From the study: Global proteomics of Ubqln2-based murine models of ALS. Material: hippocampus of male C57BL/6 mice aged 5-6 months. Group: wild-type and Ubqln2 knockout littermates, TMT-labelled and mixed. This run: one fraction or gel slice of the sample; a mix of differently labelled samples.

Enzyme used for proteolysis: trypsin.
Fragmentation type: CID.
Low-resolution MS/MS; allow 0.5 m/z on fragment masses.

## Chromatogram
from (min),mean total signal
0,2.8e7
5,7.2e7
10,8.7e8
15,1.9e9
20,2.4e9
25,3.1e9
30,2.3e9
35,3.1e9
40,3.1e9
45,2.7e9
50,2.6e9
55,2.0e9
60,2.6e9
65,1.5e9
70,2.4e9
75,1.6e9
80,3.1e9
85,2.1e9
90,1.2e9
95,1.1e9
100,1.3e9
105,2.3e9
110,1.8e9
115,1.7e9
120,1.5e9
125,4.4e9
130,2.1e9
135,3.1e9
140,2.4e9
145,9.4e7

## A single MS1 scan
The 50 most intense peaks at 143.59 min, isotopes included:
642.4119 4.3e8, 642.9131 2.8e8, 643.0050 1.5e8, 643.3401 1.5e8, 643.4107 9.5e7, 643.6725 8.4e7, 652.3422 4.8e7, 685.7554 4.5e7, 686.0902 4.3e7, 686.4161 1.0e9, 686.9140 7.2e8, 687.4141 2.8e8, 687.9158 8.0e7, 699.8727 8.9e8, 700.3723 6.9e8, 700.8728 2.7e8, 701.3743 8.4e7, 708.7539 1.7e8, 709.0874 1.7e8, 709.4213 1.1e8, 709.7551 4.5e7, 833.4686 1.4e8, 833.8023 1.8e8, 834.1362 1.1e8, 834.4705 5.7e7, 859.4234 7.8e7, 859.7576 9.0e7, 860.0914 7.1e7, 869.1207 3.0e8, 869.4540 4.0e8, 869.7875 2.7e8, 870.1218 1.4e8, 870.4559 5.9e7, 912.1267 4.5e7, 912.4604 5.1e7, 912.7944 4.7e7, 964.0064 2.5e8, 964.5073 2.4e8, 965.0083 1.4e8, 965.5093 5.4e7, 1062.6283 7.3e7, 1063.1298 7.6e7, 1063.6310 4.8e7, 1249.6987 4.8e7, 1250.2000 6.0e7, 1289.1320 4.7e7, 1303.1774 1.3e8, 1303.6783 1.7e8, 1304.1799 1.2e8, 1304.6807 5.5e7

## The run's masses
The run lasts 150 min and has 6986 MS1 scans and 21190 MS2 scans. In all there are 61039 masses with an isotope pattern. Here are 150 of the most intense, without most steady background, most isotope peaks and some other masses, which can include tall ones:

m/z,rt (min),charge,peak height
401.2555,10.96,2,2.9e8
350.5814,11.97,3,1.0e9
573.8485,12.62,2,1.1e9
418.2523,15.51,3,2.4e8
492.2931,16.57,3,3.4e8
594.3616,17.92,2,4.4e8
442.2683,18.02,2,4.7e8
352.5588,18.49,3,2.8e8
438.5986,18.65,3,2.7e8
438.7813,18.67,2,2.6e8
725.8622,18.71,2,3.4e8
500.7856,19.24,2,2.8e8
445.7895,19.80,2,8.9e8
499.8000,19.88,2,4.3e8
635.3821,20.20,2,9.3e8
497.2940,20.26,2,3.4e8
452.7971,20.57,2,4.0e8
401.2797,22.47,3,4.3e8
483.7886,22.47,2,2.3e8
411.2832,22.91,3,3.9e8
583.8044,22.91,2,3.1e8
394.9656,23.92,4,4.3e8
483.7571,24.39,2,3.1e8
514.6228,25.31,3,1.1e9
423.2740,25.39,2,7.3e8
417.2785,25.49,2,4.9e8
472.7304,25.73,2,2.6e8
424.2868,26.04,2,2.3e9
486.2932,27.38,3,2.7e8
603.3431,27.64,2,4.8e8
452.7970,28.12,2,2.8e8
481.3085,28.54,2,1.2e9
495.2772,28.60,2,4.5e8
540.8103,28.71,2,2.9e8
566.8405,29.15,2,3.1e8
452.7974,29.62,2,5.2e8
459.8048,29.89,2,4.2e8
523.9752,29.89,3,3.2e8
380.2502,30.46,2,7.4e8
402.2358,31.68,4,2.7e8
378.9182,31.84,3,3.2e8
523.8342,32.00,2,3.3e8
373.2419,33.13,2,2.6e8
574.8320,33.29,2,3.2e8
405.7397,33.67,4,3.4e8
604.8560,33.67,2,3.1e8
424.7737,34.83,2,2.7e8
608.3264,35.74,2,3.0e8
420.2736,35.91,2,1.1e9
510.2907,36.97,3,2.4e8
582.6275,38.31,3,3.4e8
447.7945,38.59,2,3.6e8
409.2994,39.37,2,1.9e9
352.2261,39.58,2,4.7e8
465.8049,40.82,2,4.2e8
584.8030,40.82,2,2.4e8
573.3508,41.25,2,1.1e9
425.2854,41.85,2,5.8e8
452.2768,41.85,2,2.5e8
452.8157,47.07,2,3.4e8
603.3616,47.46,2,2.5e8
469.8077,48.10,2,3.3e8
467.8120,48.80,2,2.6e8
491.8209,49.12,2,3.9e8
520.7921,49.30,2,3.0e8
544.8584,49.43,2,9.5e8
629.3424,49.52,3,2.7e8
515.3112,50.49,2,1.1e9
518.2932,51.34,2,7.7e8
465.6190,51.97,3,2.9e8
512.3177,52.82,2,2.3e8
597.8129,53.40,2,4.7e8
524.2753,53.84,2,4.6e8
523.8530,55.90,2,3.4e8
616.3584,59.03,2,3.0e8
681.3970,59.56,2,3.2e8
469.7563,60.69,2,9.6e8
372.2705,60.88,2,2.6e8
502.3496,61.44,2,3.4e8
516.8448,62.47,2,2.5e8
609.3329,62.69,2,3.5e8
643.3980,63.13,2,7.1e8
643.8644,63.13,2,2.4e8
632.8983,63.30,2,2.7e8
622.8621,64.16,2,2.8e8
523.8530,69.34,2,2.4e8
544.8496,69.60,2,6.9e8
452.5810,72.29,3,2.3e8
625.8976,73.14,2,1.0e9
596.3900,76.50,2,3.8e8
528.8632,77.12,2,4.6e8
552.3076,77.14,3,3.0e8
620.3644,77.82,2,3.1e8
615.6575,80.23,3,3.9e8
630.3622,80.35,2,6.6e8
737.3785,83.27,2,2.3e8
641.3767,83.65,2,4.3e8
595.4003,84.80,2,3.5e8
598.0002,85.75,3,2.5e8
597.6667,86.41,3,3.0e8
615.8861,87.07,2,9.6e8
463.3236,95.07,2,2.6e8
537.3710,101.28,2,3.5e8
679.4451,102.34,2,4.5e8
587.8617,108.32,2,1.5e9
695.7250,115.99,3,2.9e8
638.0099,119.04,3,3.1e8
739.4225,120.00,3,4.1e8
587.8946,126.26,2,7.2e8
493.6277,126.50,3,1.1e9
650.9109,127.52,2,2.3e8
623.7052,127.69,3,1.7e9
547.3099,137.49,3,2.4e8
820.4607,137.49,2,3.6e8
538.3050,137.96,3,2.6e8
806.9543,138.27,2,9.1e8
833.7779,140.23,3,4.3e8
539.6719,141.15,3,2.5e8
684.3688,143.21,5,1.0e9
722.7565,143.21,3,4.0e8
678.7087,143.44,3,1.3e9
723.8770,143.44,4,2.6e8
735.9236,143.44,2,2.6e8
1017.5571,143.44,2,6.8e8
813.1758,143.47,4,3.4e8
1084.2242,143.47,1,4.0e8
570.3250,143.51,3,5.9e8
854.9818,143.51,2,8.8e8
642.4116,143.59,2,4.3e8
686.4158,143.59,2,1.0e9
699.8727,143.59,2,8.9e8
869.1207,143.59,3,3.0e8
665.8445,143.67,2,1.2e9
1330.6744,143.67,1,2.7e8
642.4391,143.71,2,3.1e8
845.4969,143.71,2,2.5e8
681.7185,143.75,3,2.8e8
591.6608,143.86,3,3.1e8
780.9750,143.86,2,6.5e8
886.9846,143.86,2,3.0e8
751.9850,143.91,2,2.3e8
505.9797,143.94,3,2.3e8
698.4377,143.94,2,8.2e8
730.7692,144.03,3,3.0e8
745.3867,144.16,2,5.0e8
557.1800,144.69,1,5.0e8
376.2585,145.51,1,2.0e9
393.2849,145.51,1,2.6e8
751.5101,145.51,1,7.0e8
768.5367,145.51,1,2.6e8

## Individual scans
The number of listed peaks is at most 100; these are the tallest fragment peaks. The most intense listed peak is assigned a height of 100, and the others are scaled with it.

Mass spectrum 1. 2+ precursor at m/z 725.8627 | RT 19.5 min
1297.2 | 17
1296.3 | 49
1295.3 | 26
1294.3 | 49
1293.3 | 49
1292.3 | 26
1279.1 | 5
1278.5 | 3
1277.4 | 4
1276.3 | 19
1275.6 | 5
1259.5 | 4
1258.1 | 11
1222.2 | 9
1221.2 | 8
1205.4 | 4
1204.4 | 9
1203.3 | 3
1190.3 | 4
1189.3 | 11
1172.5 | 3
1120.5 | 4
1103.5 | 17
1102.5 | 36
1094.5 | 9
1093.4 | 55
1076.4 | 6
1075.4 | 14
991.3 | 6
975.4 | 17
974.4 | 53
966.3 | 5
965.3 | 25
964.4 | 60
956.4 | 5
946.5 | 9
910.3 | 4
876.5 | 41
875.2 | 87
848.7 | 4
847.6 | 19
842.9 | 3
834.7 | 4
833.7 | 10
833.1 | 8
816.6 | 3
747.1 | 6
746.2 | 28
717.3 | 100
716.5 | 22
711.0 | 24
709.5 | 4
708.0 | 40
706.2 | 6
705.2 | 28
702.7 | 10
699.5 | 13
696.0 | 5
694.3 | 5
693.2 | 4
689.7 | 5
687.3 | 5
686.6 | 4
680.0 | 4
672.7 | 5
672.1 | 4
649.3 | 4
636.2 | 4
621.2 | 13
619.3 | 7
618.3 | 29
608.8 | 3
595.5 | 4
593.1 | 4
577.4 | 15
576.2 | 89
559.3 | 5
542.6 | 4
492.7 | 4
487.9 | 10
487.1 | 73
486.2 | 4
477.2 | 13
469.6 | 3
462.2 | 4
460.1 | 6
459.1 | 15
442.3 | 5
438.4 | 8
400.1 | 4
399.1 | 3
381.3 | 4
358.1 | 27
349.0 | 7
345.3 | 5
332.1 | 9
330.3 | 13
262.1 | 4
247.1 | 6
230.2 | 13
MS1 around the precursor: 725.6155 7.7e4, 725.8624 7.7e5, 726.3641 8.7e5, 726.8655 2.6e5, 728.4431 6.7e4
Best candidate: (tmt)-QEMQEVQSSR
How sure: very high
Other candidates: n/a
From: Heterogeneous nuclear ribonucleoproteins A2/B1 (Hnrnpa2b1, O88569)
Peak identities: [(262.1, "y2"), (332.1, "y3-NH3"), (349.0, "y3"), (358.1, "b1"), (459.1, "a2 or y4-H2O"), (477.2, "y4"), (487.1, "b2"), (576.2, "y5"), (577.4, "y5 isotope"), (618.3, "b3"), (619.3, "b3 isotope"), (687.3, "y6-H2O"), (705.2, "y6"), (706.2, "y6 isotope"), (746.2, "b4"), (747.1, "b4 isotope"), (875.2, "b5"), (956.4, "b6-H2O"), (964.4, "y8"), (965.3, "y8 isotope"), (974.4, "b6"), (975.4, "b6 isotope"), (1075.4, "y9-H2O"), (1093.4, "y9"), (1094.5, "y9 isotope"), (1102.5, "b7"), (1103.5, "b7 isotope"), (1172.5, "b8-NH3"), (1189.3, "b8"), (1190.3, "b8 isotope"), (1259.5, "b9-NH3"), (1276.3, "b9"), (1277.4, "b9 isotope")]

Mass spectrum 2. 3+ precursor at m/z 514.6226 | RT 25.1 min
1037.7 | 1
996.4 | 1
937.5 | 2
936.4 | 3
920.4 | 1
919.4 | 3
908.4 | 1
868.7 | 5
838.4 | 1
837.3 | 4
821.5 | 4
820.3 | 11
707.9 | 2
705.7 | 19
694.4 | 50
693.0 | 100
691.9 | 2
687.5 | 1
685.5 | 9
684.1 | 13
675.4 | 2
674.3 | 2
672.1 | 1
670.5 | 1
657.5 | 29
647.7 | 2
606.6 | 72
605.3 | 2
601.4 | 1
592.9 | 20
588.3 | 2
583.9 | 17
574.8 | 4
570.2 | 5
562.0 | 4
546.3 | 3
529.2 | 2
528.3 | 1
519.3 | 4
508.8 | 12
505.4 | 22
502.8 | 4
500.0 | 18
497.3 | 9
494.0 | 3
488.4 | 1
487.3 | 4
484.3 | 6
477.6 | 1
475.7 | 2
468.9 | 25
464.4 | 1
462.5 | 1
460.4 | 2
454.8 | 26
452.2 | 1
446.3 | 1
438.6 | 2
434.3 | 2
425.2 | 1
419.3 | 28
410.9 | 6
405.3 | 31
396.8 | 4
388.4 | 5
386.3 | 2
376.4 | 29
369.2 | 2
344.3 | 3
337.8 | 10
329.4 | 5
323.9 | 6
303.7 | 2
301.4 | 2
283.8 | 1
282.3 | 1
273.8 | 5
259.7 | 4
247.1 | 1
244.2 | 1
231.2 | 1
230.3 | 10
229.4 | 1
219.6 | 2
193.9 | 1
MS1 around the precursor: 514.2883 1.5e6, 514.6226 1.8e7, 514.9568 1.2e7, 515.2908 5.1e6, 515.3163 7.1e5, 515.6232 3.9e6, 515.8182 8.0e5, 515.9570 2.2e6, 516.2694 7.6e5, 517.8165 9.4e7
Best candidate: (tmt)-RC(cam)QYVTEK(tmt)
How sure: very high
Other candidates: n/a
From: Fructose-bisphosphate aldolase A (Aldoa, P05064) (or a close relative)
Peak identities: [(273.8, "b2²⁺"), (337.8, "b3²⁺"), (376.4, "y1"), (419.3, "b4²⁺"), (468.9, "b5²⁺"), (505.4, "y2"), (508.8, "precursor-H2O³⁺"), (546.3, "b2"), (583.9, "b7²⁺"), (606.6, "y3"), (657.5, "b3-NH3"), (705.7, "y4"), (868.7, "y5")]

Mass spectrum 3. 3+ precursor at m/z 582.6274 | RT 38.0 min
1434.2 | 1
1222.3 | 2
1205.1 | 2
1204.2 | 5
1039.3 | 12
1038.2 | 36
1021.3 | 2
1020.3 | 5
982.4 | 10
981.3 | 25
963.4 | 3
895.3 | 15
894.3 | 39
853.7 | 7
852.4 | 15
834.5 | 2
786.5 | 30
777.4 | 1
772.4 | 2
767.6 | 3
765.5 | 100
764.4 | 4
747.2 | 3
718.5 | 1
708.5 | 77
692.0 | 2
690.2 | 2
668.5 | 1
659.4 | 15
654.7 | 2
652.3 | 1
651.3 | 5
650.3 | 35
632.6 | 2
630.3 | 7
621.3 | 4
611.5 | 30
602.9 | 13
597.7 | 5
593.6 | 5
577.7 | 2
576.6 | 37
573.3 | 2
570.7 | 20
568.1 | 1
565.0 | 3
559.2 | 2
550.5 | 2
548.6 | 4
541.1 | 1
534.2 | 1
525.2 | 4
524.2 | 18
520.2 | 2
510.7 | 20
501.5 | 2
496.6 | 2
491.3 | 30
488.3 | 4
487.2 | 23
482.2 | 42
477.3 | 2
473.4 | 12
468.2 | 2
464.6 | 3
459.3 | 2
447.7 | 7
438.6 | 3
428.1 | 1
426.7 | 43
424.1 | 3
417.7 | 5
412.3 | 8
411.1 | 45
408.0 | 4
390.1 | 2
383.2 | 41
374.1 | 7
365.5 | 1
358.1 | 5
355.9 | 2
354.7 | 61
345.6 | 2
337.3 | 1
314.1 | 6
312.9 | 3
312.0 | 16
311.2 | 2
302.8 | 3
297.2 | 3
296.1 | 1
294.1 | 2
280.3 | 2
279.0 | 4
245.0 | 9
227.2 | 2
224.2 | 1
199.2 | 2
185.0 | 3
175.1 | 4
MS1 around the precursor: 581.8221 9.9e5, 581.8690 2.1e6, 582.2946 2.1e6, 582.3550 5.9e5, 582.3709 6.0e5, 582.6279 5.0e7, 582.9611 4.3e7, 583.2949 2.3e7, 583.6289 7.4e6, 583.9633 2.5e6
Best candidate: (tmt)-QEYDESGPSIVHR
How sure: very high
Other candidates: n/a
From: Actin, cytoplasmic 2 (Actg1, P63260) (or a close relative)
Peak identities: [(175.1, "y1"), (312.0, "y2"), (354.7, "y6²⁺"), (358.1, "b1"), (383.2, "y7²⁺"), (411.1, "y3"), (426.7, "y8²⁺"), (482.2, "b6-H2O²⁺ or y9-H2O²⁺"), (487.2, "b2"), (488.3, "b2 isotope"), (491.3, "y9²⁺ or b6²⁺"), (510.7, "b7-H2O²⁺"), (524.2, "y4"), (525.2, "y4 isotope"), (548.6, "y10²⁺"), (559.2, "b8-H2O²⁺"), (576.6, "precursor-H2O³⁺"), (602.9, "b9-H2O²⁺"), (611.5, "y5 or b9²⁺"), (621.3, "y11-H2O²⁺"), (630.3, "y11²⁺"), (650.3, "b3"), (651.3, "b3 isotope"), (659.4, "b10-H2O²⁺"), (708.5, "y6"), (765.5, "y7"), (786.5, "b12²⁺"), (852.4, "y8"), (894.3, "b5"), (895.3, "b5 isotope"), (981.3, "b6 or y9"), (1020.3, "b7-H2O"), (1021.3, "b7-H2O isotope"), (1038.2, "b7"), (1039.3, "b7 isotope")]

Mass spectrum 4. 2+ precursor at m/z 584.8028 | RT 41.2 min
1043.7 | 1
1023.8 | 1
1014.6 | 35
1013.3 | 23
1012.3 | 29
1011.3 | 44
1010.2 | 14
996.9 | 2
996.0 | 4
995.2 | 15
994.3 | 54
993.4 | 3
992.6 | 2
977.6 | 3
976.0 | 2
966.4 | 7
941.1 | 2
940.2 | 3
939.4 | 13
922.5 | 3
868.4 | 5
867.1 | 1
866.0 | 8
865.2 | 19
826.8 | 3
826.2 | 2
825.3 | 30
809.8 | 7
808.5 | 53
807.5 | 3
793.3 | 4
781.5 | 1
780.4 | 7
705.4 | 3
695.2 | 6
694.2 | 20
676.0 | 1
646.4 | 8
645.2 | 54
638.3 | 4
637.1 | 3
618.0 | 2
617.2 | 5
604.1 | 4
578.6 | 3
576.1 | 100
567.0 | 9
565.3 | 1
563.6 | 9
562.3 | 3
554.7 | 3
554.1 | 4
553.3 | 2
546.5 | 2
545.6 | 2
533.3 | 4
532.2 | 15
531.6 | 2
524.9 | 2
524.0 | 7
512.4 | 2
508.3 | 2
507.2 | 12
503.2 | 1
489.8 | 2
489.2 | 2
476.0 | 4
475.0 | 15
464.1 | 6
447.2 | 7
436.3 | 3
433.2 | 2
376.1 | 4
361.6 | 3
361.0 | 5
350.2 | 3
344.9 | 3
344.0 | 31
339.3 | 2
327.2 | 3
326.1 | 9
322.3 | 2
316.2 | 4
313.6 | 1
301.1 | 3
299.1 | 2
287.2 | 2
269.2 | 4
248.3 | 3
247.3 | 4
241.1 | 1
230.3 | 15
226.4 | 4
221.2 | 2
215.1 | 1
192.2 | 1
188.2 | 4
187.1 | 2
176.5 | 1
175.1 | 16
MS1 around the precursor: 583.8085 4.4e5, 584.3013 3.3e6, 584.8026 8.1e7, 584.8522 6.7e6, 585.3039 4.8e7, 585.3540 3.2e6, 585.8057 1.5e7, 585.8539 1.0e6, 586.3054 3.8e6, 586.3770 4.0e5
Best candidate: (tmt)-NMGLYGER
How sure: very high
Other candidates: n/a
From: Aspartate aminotransferase, mitochondrial (Got2, P05202)
Peak identities: [(175.1, "y1"), (344.0, "b1"), (361.0, "y3"), (447.2, "a2"), (475.0, "b2"), (476.0, "b2 isotope"), (507.2, "y4-NH3"), (508.3, "y4-NH3 isotope"), (524.0, "y4"), (524.9, "y4 isotope"), (532.2, "b3"), (533.3, "b3 isotope"), (576.1, "precursor-H2O²⁺"), (637.1, "y5"), (645.2, "b4"), (694.2, "y6"), (695.2, "y6 isotope"), (808.5, "b5"), (825.3, "y7"), (826.2, "y7 isotope"), (865.2, "b6"), (866.0, "b6 isotope"), (994.3, "b7"), (995.2, "b7 isotope")]

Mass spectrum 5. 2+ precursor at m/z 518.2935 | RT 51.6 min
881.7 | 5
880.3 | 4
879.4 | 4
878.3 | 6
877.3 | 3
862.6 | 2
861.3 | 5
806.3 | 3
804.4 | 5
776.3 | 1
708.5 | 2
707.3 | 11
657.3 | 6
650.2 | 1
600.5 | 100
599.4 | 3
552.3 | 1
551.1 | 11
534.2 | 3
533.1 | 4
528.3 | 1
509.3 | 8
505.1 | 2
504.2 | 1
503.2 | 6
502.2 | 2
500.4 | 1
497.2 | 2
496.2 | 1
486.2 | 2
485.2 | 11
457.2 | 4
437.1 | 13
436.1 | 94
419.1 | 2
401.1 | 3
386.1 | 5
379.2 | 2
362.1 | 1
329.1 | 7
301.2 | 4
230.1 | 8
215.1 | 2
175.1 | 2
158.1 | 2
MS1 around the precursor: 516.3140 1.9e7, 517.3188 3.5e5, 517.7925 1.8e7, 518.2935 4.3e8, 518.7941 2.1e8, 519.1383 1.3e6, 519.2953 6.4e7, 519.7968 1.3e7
Best candidate: (tmt)-VGVN(deam)GFGR
How sure: very high
Other candidates: n/a
From: Glyceraldehyde-3-phosphate dehydrogenase (Gapdh, P16858)
Peak identities: [(175.1, "y1"), (301.2, "a1"), (329.1, "b1"), (386.1, "b2"), (419.1, "y4-NH3"), (436.1, "y4"), (437.1, "y4 isotope"), (457.2, "a3"), (485.2, "b3"), (486.2, "b3 isotope"), (509.3, "precursor-H2O²⁺"), (551.1, "y5"), (552.3, "y5 isotope"), (600.5, "b4"), (657.3, "b5"), (707.3, "y7"), (804.4, "b6"), (861.3, "b7")]

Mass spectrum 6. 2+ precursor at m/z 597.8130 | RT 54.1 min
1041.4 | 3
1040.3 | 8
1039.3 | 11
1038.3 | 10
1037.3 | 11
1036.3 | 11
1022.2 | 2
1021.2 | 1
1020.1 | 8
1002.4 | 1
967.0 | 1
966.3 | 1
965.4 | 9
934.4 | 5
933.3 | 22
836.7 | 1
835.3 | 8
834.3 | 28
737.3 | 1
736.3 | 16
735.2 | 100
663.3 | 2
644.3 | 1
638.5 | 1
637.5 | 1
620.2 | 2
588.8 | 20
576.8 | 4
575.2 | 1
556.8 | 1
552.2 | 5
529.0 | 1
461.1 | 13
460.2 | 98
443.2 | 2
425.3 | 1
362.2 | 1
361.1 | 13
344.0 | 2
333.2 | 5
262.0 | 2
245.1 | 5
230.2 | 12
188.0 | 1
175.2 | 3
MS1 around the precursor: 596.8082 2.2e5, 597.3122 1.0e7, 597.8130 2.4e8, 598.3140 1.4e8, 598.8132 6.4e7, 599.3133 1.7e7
Best candidate: (tmt)-MVC(cam)DVVSR
How sure: very high
Other candidates: n/a
From: Guanine nucleotide-binding protein G(o) subunit alpha (Gnao1, P18872)
Peak identities: [(175.2, "y1"), (245.1, "y2-NH3"), (333.2, "a1"), (361.1, "b1 or y3"), (460.2, "y4 or b2"), (588.8, "precursor-H2O²⁺"), (735.2, "y6"), (736.3, "y6 isotope"), (834.3, "y7 or b5"), (933.3, "b6"), (934.4, "b6 isotope"), (1002.4, "b7-H2O")]

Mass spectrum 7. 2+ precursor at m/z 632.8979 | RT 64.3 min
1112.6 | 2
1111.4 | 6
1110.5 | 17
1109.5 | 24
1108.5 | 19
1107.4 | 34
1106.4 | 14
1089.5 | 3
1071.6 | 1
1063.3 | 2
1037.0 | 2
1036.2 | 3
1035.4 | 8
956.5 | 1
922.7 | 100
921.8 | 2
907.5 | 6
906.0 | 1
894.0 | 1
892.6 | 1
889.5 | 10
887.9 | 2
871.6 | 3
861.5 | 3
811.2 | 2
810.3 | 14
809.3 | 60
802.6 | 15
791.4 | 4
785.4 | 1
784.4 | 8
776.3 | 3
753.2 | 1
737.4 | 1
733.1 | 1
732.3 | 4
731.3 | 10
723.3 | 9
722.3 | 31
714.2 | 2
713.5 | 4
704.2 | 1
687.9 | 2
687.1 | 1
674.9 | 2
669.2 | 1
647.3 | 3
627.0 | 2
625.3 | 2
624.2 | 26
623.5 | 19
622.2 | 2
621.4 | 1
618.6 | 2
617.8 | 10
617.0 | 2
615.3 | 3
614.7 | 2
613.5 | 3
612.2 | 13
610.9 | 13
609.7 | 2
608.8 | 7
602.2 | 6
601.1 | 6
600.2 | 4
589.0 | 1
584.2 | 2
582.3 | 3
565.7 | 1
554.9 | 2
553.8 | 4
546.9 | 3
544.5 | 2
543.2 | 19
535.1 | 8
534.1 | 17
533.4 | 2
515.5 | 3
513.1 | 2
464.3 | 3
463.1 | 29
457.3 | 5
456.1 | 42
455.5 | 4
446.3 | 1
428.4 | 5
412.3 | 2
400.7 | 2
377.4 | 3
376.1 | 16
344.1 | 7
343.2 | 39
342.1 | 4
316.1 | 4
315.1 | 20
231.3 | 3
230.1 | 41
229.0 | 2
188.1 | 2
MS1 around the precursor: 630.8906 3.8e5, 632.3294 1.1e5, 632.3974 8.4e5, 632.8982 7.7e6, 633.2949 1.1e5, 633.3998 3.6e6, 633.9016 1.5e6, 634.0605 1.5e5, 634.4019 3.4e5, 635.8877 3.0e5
Best candidate: (tmt)-ILSSTASK(tmt)
How sure: very high
Other candidates: n/a
From: Alpha-internexin (Ina, P46660)
Peak identities: [(315.1, "a1"), (343.2, "b1"), (376.1, "y1"), (456.1, "b2"), (457.3, "b2 isotope"), (463.1, "y2"), (464.3, "y2 isotope"), (534.1, "y3"), (535.1, "y3 isotope"), (543.2, "b3"), (602.2, "a4"), (612.2, "b4-H2O"), (623.5, "precursor-H2O²⁺"), (722.3, "y5"), (723.3, "y5 isotope"), (731.3, "b5"), (732.3, "b5 isotope"), (784.4, "b6-H2O"), (785.4, "b6-H2O isotope"), (791.4, "y6-H2O"), (802.6, "b6"), (809.3, "y6"), (810.3, "y6 isotope"), (889.5, "b7"), (922.7, "y7")]

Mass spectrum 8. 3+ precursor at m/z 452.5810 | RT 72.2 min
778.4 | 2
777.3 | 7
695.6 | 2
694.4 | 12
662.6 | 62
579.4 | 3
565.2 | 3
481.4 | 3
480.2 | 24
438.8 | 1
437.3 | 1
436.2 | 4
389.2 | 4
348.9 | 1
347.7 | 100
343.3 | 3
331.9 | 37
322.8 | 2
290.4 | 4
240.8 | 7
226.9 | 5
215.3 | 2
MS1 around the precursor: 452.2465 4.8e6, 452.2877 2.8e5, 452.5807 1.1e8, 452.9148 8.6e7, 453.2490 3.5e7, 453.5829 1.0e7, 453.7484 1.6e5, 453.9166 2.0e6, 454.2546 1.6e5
Best candidate: (tmt)-LHVDPENFR
How sure: very high
Other candidates: n/a
From: Hemoglobin subunit beta (HBB, P68871, Homo sapiens) (or a close relative)
Peak identities: [(240.8, "b2²⁺"), (290.4, "b3²⁺"), (331.9, "y5²⁺"), (343.3, "b1"), (347.7, "b4²⁺"), (389.2, "y6²⁺"), (436.2, "y3"), (437.3, "y3 isotope"), (480.2, "b2"), (481.4, "b2 isotope"), (565.2, "y4"), (579.4, "b3"), (694.4, "b4"), (777.3, "y6"), (778.4, "y6 isotope")]

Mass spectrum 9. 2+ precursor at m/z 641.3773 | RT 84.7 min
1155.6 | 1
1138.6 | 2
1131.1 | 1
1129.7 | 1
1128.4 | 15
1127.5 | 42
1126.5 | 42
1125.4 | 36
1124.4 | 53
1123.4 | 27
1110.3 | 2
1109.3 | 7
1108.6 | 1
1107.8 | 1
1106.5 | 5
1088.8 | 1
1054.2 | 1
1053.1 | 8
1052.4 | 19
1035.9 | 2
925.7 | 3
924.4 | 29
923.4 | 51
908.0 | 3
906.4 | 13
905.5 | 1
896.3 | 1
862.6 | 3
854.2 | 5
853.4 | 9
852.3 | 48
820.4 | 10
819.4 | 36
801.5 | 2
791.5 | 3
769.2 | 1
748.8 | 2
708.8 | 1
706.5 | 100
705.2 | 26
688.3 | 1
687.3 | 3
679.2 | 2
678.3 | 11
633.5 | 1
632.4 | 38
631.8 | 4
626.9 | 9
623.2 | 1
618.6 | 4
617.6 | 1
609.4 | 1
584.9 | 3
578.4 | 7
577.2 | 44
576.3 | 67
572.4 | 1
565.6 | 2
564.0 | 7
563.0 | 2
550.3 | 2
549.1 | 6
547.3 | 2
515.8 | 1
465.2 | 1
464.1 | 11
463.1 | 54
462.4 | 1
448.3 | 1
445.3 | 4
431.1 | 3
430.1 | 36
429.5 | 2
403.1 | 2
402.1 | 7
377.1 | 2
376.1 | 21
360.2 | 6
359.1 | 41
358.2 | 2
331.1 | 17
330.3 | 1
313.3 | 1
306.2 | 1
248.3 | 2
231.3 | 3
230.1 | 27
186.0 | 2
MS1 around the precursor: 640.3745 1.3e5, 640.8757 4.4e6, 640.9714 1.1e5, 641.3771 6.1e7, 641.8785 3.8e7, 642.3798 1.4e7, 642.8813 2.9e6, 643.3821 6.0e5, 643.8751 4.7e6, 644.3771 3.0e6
Best candidate: (tmt)-EAFEISK(tmt)
How sure: very high
Other candidates: n/a
From: 14-3-3 protein beta/alpha (Ywhab, Q9CQV8) (or a close relative)
Peak identities: [(331.1, "a1"), (359.1, "b1"), (360.2, "b1 isotope"), (376.1, "y1"), (377.1, "y1 isotope"), (402.1, "a2"), (430.1, "b2"), (431.1, "b2 isotope"), (445.3, "y2-H2O"), (463.1, "y2"), (464.1, "y2 isotope"), (549.1, "a3"), (576.3, "y3"), (632.4, "precursor-H2O²⁺"), (678.3, "a4"), (687.3, "y4-H2O"), (705.2, "y4"), (819.4, "b5"), (820.4, "b5 isotope"), (852.3, "y5"), (853.4, "y5 isotope"), (906.4, "b6 or y6-NH3"), (923.4, "y6"), (924.4, "y6 isotope")]

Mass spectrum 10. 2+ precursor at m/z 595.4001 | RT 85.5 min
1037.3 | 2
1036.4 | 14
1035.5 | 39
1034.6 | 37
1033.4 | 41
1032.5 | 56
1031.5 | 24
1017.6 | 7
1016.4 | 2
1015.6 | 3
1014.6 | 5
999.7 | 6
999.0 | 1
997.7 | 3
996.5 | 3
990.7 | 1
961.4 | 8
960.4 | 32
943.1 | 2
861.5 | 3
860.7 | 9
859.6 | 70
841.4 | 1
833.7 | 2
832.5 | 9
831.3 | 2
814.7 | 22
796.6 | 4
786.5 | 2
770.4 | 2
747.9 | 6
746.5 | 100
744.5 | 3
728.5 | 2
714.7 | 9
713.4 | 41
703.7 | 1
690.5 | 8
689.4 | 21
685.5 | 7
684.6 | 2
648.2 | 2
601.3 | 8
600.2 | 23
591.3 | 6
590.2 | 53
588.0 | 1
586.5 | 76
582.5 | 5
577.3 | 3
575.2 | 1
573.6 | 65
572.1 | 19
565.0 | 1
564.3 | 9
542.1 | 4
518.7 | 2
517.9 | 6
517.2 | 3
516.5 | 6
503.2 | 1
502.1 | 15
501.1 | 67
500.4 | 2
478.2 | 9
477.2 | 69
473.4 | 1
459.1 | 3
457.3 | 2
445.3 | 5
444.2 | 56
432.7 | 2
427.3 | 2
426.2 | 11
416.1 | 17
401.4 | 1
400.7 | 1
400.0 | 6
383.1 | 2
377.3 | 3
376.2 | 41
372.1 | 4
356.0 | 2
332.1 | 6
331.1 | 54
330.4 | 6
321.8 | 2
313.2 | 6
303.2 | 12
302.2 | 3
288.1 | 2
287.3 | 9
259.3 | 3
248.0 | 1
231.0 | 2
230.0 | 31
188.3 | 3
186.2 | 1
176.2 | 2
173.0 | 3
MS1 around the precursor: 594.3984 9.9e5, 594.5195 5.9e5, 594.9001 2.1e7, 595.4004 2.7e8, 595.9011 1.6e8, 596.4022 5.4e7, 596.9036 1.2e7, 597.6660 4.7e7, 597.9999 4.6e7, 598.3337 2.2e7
Best candidate: (tmt)-TIGVITK(tmt)
How sure: high
Other candidates: n/a
From: Dynamin-1 (Dnm1, P39053) (or a close relative)
Peak identities: [(303.2, "a1"), (331.1, "b1"), (376.2, "y1"), (377.3, "y1 isotope"), (416.1, "a2"), (426.2, "b2-H2O"), (427.3, "b2-H2O isotope"), (444.2, "b2"), (445.3, "b2 isotope"), (459.1, "y2-H2O"), (477.2, "y2"), (478.2, "y2 isotope"), (501.1, "b3"), (502.1, "b3 isotope"), (586.5, "precursor-H2O²⁺"), (590.2, "y3"), (591.3, "y3 isotope"), (600.2, "b4"), (601.3, "b4 isotope"), (689.4, "y4"), (690.5, "y4 isotope"), (713.4, "b5"), (746.5, "y5"), (859.6, "y6"), (860.7, "y6 isotope")]

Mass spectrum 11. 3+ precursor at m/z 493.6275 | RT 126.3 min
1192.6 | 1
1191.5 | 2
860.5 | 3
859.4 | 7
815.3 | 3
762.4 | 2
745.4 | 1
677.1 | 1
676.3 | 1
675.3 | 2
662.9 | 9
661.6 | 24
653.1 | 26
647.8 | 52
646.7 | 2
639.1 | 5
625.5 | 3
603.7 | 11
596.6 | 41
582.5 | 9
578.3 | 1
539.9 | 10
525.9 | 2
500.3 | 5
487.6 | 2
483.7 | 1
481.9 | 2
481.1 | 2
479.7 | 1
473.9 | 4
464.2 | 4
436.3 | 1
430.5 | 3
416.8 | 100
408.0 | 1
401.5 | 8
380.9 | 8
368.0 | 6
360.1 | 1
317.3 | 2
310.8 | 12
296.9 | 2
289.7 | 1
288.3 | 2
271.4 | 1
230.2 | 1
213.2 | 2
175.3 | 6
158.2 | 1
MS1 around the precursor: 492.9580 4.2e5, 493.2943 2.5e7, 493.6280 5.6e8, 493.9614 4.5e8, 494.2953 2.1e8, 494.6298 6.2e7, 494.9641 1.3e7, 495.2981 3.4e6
Best candidate: (tmt)-SFRPDFVLIR
How sure: very high
Other candidates: n/a
From: Synapsin-2 (Syn2, Q64332)
Peak identities: [(175.3, "y1"), (310.8, "b3²⁺"), (401.5, "y3"), (416.8, "b5²⁺"), (430.5, "y7²⁺"), (464.2, "b2"), (500.3, "y4"), (539.9, "b7²⁺"), (596.6, "b8²⁺"), (647.8, "y5"), (653.1, "b9²⁺"), (859.4, "y7"), (860.5, "y7 isotope")]

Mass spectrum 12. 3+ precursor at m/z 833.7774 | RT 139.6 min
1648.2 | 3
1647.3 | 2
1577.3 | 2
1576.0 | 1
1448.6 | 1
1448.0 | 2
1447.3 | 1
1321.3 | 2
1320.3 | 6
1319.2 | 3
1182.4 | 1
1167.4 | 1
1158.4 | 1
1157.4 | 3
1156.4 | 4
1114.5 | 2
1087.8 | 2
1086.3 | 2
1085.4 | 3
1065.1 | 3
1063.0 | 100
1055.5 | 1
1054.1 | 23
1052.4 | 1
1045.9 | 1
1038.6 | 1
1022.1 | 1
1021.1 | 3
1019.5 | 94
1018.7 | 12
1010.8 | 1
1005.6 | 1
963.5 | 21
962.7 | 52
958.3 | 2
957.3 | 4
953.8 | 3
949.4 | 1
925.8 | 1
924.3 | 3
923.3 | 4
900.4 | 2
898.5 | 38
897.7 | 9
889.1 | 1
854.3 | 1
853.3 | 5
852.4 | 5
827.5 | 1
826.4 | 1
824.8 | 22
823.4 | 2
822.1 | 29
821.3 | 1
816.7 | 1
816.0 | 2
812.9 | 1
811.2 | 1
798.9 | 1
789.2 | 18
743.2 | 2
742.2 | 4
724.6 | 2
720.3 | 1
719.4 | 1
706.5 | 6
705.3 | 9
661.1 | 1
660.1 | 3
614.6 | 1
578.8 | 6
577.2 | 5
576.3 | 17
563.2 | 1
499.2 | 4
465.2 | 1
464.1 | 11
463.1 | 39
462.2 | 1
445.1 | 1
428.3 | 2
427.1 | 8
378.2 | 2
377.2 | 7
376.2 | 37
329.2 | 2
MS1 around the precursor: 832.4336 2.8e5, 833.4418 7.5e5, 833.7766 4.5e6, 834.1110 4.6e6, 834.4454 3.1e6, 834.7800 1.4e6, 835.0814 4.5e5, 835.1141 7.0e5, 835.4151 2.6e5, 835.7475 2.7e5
Against scan 9, this peptide measures about 1217.57 Da heavier. Shared peaks include scan 9's y1, y2, y3, y4, y5 and y6.
Best candidate: (tmt)-GIVDQSQQAYQEAFEISK(tmt)
How sure: very high
Other candidates: n/a
From: 14-3-3 protein zeta/delta (Ywhaz, P63101)
Peak identities: [(376.2, "y1"), (377.2, "y1 isotope"), (427.1, "y5²⁺"), (463.1, "y2"), (464.1, "y2 isotope"), (499.2, "b3"), (576.3, "y3"), (577.2, "y3 isotope"), (578.8, "b9²⁺"), (705.3, "y4"), (742.2, "b5"), (743.2, "b5 isotope"), (789.2, "b12²⁺"), (824.8, "b13²⁺"), (852.4, "y5"), (897.7, "b14²⁺"), (923.3, "y6"), (924.3, "y6 isotope"), (957.3, "b7"), (958.3, "b7 isotope"), (962.7, "b15²⁺"), (1018.7, "b16²⁺"), (1063.0, "b17²⁺"), (1085.4, "b8"), (1086.3, "b8 isotope"), (1156.4, "b9"), (1157.4, "b9 isotope")]

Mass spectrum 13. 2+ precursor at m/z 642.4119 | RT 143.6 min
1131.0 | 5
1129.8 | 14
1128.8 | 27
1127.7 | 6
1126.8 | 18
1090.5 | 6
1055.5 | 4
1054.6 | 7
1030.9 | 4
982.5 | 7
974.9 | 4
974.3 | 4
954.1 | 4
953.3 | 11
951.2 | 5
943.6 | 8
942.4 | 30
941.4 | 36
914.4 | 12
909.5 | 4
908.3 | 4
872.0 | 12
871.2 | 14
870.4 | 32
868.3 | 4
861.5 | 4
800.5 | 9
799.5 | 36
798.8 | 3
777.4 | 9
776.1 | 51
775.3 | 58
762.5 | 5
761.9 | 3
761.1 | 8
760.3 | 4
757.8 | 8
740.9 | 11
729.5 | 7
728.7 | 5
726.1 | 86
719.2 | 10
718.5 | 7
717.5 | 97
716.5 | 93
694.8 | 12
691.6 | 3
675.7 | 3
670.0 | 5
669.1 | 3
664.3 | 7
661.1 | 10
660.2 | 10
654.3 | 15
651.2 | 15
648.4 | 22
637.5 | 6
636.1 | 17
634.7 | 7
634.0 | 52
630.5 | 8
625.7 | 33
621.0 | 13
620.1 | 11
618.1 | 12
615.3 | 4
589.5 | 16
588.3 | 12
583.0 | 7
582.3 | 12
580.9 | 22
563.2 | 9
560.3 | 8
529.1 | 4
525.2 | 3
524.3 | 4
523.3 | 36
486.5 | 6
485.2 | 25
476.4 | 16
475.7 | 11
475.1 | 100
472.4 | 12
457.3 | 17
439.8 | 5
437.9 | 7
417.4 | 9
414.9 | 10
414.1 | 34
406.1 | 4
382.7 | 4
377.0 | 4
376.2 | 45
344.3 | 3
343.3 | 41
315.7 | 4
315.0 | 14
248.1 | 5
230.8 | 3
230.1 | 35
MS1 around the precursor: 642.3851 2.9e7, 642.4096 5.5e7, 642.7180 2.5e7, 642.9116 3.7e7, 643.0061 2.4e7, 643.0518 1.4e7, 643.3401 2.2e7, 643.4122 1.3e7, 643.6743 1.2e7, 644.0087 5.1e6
Best candidate: (tmt)-IAAYLFK(tmt)
How sure: very high
Other candidates: n/a
From: Clathrin heavy chain 1 (Cltc, Q68FD5)
Peak identities: [(315.0, "a1"), (343.3, "b1"), (376.2, "y1"), (414.1, "b2"), (414.9, "b2 isotope"), (457.3, "a3"), (485.2, "b3"), (523.3, "y2"), (524.3, "y2 isotope"), (636.1, "y3"), (648.4, "b4"), (799.5, "y4"), (800.5, "y4 isotope"), (870.4, "y5"), (908.3, "b6"), (941.4, "y6")]

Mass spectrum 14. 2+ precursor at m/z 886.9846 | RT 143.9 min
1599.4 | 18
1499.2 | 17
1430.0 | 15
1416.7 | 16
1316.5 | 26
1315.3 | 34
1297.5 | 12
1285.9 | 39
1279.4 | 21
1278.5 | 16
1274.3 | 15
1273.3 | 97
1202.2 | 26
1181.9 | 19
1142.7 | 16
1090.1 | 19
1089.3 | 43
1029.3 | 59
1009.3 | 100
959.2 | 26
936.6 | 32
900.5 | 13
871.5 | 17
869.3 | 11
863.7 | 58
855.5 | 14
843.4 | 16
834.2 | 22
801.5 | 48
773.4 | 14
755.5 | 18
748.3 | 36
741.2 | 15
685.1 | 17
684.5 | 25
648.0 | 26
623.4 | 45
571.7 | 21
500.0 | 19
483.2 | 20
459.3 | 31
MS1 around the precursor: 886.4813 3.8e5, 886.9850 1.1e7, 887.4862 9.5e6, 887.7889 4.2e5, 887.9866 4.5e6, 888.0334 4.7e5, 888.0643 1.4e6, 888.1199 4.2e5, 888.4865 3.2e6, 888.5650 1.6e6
Best candidate: (tmt)-LDLIAQQMMPEVR
How sure: very high
Other candidates: n/a
From: V-type proton ATPase subunit E 1 (Atp6v1e1, P50518)
Peak identities: [(483.2, "y4-NH3"), (500.0, "y4"), (684.5, "b4"), (755.5, "b5"), (1089.3, "y9"), (1090.1, "y9 isotope"), (1202.2, "y10"), (1273.3, "b9"), (1274.3, "b9 isotope"), (1297.5, "y11-H2O"), (1315.3, "y11"), (1316.5, "y11 isotope")]

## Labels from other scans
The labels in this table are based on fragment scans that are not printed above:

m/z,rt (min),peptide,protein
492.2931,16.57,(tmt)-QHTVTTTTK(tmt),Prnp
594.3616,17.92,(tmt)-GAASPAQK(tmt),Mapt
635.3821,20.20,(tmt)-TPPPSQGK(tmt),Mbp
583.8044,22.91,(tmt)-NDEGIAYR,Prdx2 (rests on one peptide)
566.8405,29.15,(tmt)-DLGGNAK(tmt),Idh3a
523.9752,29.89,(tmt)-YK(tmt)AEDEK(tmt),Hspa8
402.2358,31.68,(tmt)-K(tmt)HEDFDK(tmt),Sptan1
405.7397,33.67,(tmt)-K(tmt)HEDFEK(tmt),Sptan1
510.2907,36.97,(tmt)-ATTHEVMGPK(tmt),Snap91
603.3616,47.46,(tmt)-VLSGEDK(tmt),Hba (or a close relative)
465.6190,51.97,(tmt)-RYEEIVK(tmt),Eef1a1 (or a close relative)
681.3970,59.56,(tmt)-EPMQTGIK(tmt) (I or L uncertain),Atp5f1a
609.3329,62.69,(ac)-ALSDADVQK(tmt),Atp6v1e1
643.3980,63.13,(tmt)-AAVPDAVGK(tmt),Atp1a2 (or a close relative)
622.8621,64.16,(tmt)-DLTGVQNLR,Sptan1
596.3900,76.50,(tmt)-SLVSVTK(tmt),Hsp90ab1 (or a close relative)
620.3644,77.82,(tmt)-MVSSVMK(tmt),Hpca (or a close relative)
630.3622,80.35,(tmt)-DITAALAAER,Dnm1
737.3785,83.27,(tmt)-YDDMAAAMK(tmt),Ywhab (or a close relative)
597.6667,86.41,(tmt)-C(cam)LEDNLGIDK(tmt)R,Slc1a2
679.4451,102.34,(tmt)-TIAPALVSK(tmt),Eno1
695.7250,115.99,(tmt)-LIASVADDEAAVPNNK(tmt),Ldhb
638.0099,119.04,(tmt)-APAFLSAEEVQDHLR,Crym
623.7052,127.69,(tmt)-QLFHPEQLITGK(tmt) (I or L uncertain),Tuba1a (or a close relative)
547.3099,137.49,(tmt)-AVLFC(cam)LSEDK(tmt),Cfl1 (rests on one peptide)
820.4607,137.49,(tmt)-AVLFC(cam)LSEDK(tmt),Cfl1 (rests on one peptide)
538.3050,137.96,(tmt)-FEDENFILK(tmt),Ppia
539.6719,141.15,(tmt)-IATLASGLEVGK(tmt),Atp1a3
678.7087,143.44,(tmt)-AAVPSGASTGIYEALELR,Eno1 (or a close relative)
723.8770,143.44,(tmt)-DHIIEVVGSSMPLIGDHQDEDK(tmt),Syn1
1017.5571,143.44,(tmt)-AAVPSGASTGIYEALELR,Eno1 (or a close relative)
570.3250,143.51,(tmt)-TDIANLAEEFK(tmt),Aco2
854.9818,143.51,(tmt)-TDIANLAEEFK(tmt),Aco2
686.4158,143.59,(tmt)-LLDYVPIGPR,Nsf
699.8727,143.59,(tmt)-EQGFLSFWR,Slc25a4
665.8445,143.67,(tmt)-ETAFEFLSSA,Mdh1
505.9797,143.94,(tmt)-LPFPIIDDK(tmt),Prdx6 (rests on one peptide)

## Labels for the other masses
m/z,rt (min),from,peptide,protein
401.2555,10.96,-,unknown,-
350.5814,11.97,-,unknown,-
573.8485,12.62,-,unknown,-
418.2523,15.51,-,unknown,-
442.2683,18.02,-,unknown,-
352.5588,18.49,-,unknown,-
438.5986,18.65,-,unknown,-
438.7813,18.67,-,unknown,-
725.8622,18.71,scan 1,(tmt)-QEMQEVQSSR,Hnrnpa2b1
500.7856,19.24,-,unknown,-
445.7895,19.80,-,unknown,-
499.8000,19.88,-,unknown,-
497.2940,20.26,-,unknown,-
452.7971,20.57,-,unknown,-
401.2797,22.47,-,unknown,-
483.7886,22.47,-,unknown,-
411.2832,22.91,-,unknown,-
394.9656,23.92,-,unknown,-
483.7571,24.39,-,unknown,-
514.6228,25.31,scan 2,(tmt)-RC(cam)QYVTEK(tmt),Aldoa (or a close relative)
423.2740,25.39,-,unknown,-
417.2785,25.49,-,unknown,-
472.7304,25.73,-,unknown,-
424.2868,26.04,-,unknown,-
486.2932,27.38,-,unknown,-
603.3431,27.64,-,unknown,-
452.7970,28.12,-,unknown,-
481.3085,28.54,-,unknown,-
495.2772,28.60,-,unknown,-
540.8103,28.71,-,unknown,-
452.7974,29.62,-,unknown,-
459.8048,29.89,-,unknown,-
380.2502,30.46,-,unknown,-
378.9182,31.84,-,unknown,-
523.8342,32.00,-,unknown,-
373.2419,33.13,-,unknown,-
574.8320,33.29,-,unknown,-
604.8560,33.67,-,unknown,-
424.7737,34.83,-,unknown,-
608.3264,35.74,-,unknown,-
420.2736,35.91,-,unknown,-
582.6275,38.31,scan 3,(tmt)-QEYDESGPSIVHR,Actg1 (or a close relative)
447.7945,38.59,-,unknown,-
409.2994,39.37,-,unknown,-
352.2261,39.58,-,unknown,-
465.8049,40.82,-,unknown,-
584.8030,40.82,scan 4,(tmt)-NMGLYGER,Got2
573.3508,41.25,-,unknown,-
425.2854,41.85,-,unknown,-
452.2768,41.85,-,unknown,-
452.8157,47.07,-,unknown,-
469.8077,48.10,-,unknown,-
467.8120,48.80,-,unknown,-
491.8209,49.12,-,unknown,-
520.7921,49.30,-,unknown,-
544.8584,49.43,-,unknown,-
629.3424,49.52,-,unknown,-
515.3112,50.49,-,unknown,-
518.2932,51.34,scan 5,(tmt)-VGVN(deam)GFGR,Gapdh
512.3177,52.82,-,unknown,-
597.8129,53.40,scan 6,(tmt)-MVC(cam)DVVSR,Gnao1
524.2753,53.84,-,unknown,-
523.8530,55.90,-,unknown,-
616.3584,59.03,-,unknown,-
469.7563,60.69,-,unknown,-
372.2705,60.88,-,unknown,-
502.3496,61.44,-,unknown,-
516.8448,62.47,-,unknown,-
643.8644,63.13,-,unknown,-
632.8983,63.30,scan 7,(tmt)-ILSSTASK(tmt),Ina
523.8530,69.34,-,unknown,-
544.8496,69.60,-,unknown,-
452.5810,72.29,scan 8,(tmt)-LHVDPENFR,HBB (or a close relative)
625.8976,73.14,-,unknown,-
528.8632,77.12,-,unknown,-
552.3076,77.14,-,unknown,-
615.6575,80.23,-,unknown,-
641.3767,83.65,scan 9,(tmt)-EAFEISK(tmt),Ywhab (or a close relative)
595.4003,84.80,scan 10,(tmt)-TIGVITK(tmt),Dnm1 (or a close relative)
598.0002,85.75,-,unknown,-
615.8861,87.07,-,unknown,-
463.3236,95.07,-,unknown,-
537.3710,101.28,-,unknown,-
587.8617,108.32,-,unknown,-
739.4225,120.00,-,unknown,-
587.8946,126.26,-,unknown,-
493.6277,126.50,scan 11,(tmt)-SFRPDFVLIR,Syn2
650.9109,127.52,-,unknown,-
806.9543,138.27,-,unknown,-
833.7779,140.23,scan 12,(tmt)-GIVDQSQQAYQEAFEISK(tmt),Ywhaz
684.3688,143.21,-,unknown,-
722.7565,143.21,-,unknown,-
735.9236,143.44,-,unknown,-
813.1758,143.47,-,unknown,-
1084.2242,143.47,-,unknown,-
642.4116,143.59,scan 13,(tmt)-IAAYLFK(tmt),Cltc
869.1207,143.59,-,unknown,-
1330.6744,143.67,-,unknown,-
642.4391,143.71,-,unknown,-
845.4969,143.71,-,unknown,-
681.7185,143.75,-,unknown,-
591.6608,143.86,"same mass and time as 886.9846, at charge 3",(tmt)-LDLIAQQMMPEVR,Atp6v1e1
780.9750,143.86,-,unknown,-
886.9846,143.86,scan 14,(tmt)-LDLIAQQMMPEVR,Atp6v1e1
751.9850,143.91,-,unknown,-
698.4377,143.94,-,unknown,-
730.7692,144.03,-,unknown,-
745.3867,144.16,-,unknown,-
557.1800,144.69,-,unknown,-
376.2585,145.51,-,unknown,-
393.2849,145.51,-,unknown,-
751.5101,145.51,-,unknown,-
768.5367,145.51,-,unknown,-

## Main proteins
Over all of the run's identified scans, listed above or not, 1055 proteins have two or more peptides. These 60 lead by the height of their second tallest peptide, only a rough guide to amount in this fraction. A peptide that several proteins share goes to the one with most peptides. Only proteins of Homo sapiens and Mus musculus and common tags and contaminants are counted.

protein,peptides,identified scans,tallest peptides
"Glyceraldehyde-3-phosphate dehydrogenase (Gapdh, P16858)",3,22,1.6e9 7.7e8 1.4e6
"Alpha-enolase (Eno1, P17182)",4,8,6.8e8 4.5e8 3.2e6
"Dynamin-1 (Dnm1, P39053)",9,19,6.6e8 3.5e8 8.4e7
"V-type proton ATPase subunit E 1 (Atp6v1e1, P50518)",5,11,3.5e8 3.0e8 7.4e7
"Spectrin alpha chain, non-erythrocytic 1 (Sptan1, P16546)",14,35,3.4e8 2.8e8 2.7e8
"14-3-3 protein beta/alpha (Ywhab, Q9CQV8)",5,19,4.3e8 2.3e8 1.5e8
"L-lactate dehydrogenase B chain (Ldhb, P16125)",6,27,2.9e8 2.2e8 9.6e7
"Ketimine reductase mu-crystallin (Crym, O54983)",6,12,3.1e8 2.2e8 3.8e7
"Neurofilament light polypeptide (Nefl, P08551)",5,7,2.5e8 2.2e8 2.8e7
"Clathrin heavy chain 1 (Cltc, Q68FD5)",10,16,4.3e8 2.1e8 1.2e8
"Clathrin coat assembly protein AP180 (Snap91, Q61548)",3,14,2.4e8 1.9e8 6.4e6
"Sodium/potassium-transporting ATPase subunit alpha-3 (Atp1a3, Q6PIC6)",4,10,2.5e8 1.9e8 1.1e6
"Aspartate aminotransferase, mitochondrial (Got2, P05202)",3,7,2.4e8 1.9e8 5.0e6
"Cytochrome b-c1 complex subunit 1, mitochondrial (Uqcrc1, Q9CZ13)",4,5,1.9e8 1.6e8 1.4e6
"Heat shock protein HSP 90-beta (Hsp90ab1, P11499)",12,19,3.8e8 1.5e8 1.0e8
"Heat shock protein HSP 90-alpha (Hsp90aa1, P07901)",6,14,2.1e8 1.5e8 3.8e7
"AP-2 complex subunit beta (Ap2b1, Q9DBG3)",5,7,1.5e8 1.3e8 1.5e7
"Dihydropyrimidinase-related protein 1 (Crmp1, P97427)",7,14,1.9e8 1.2e8 9.6e7
"Vesicle-fusing ATPase (Nsf, P46460)",3,5,1.0e9 1.2e8 6.5e5
"Protein kinase C gamma type (Prkcg, P63318)",5,11,1.3e8 1.1e8 4.2e7
"Elongation factor 1-alpha 1 (Eef1a1, P10126) (or a close relative)",3,5,2.9e8 1.1e8 1.2e7
"Histone H1.3 (H1-3, P43277)",3,4,1.1e8 1.1e8 1.6e7
"Tubulin alpha-1A chain (Tuba1a, P68369) (or a close relative)",7,20,1.7e9 1.0e8 7.8e7
"Synapsin-2 (Syn2, Q64332)",7,19,1.1e9 1.0e8 4.0e7
"Actin, cytoplasmic 2 (Actg1, P63260)",8,13,3.4e8 1.0e8 8.6e7
"14-3-3 protein theta (Ywhaq, P68254)",4,5,1.3e8 1.0e8 4.3e5
"Guanine nucleotide-binding protein G(o) subunit alpha (Gnao1, P18872)",2,15,4.7e8 8.9e7
"Alpha-internexin (Ina, P46660)",5,10,2.7e8 8.8e7 5.0e7
"Prohibitin 1 (Phb1, P67778)",4,5,1.9e8 8.8e7 9.6e6
"Heterogeneous nuclear ribonucleoproteins A2/B1 (Hnrnpa2b1, O88569)",4,11,3.4e8 8.7e7 1.8e6
"DnaJ homolog subfamily C member 5 (Dnajc5, P60904)",2,6,2.6e8 8.4e7
"Ras-related protein Rab-6B (Rab6b, P61294) (or a close relative)",3,4,9.1e7 8.3e7 2.2e7
"Brevican core protein (Bcan, Q61361)",9,12,1.1e8 7.8e7 6.7e7
"Vimentin (Vim, P20152)",3,5,1.2e8 7.7e7 9.1e5
"Isoform A of Cytosolic acyl coenzyme A thioester hydrolase (Acot7, Q91V12-2) (or a close relative)",3,6,7.7e7 7.6e7 5.5e7
"Spectrin beta chain, non-erythrocytic 1 (Sptbn1, Q62261)",17,29,9.9e7 7.5e7 6.3e7
"Major prion protein (Prnp, P04925)",3,4,3.4e8 7.5e7 0
"Adenylyl cyclase-associated protein 2 (Cap2, Q9CYT6)",5,9,7.2e7 6.6e7 2.2e7
"Hemoglobin subunit alpha (Hba, P01942)",2,3,2.5e8 6.6e7
"Microtubule-associated protein 2 (Map2, P20357)",11,24,1.8e8 6.2e7 5.2e7
"T-complex protein 1 subunit eta (Cct7, P80313)",2,4,6.6e7 6.2e7
"Disks large homolog 4 (Dlg4, Q62108)",6,6,1.5e8 6.1e7 5.0e6
"Protein phosphatase 3 catalytic subunit alpha (Ppp3ca, P63328)",4,6,1.5e8 6.1e7 1.6e7
"Syntaxin-binding protein 1 (Stxbp1, O08599)",9,25,1.0e8 6.0e7 5.4e7
"NADH-ubiquinone oxidoreductase 75 kDa subunit, mitochondrial (Ndufs1, Q91VD9)",5,9,9.6e7 5.9e7 2.8e7
"Dihydropyrimidinase-related protein 2 (Dpysl2, O08553)",8,8,6.8e7 5.9e7 3.3e7
"Cytoplasmic dynein 1 heavy chain 1 (Dync1h1, Q9JHU4)",15,20,6.0e7 5.8e7 5.0e7
"Glutaminase kidney isoform, mitochondrial (Gls, D3Z7P3)",5,6,5.7e7 5.4e7 3.5e7
"RNA binding motif protein, X-linked-like-1 (Rbmxl1, Q91VM5) (or a close relative)",4,7,1.8e8 5.3e7 4.1e7
"Isoform M1 of Pyruvate kinase PKM (Pkm, P52480-2) (or a close relative)",4,6,2.5e8 5.3e7 2.4e6
"Guanine deaminase (Gda, Q9R111)",4,5,1.3e8 5.3e7 5.0e6
"Protein bassoon (Bsn, O88737)",12,16,1.6e8 5.1e7 2.3e7
"Cullin-associated NEDD8-dissociated protein 1 (Cand1, Q6ZQ38)",6,8,9.2e7 5.1e7 1.1e7
"Coronin-2B (Coro2b, Q8BH44)",2,3,8.2e7 4.8e7
"ADP/ATP translocase 1 (Slc25a4, P48962)",2,3,8.9e8 4.7e7
"Band 4.1-like protein 3 (Epb41l3, Q9WV92)",4,8,1.5e8 4.5e7 1.2e6
"DmX-like protein 2 (Dmxl2, Q8BPN8)",6,7,5.8e7 4.5e7 1.2e7
"Glutathione S-transferase P 1 (Gstp1, P19157)",2,3,8.5e7 4.5e7
"Mitogen-activated protein kinase 3 (Mapk3, Q63844)",3,3,9.8e7 4.4e7 2.0e6
"Transitional endoplasmic reticulum ATPase (Vcp, Q01853)",3,4,1.1e8 4.3e7 2.6e6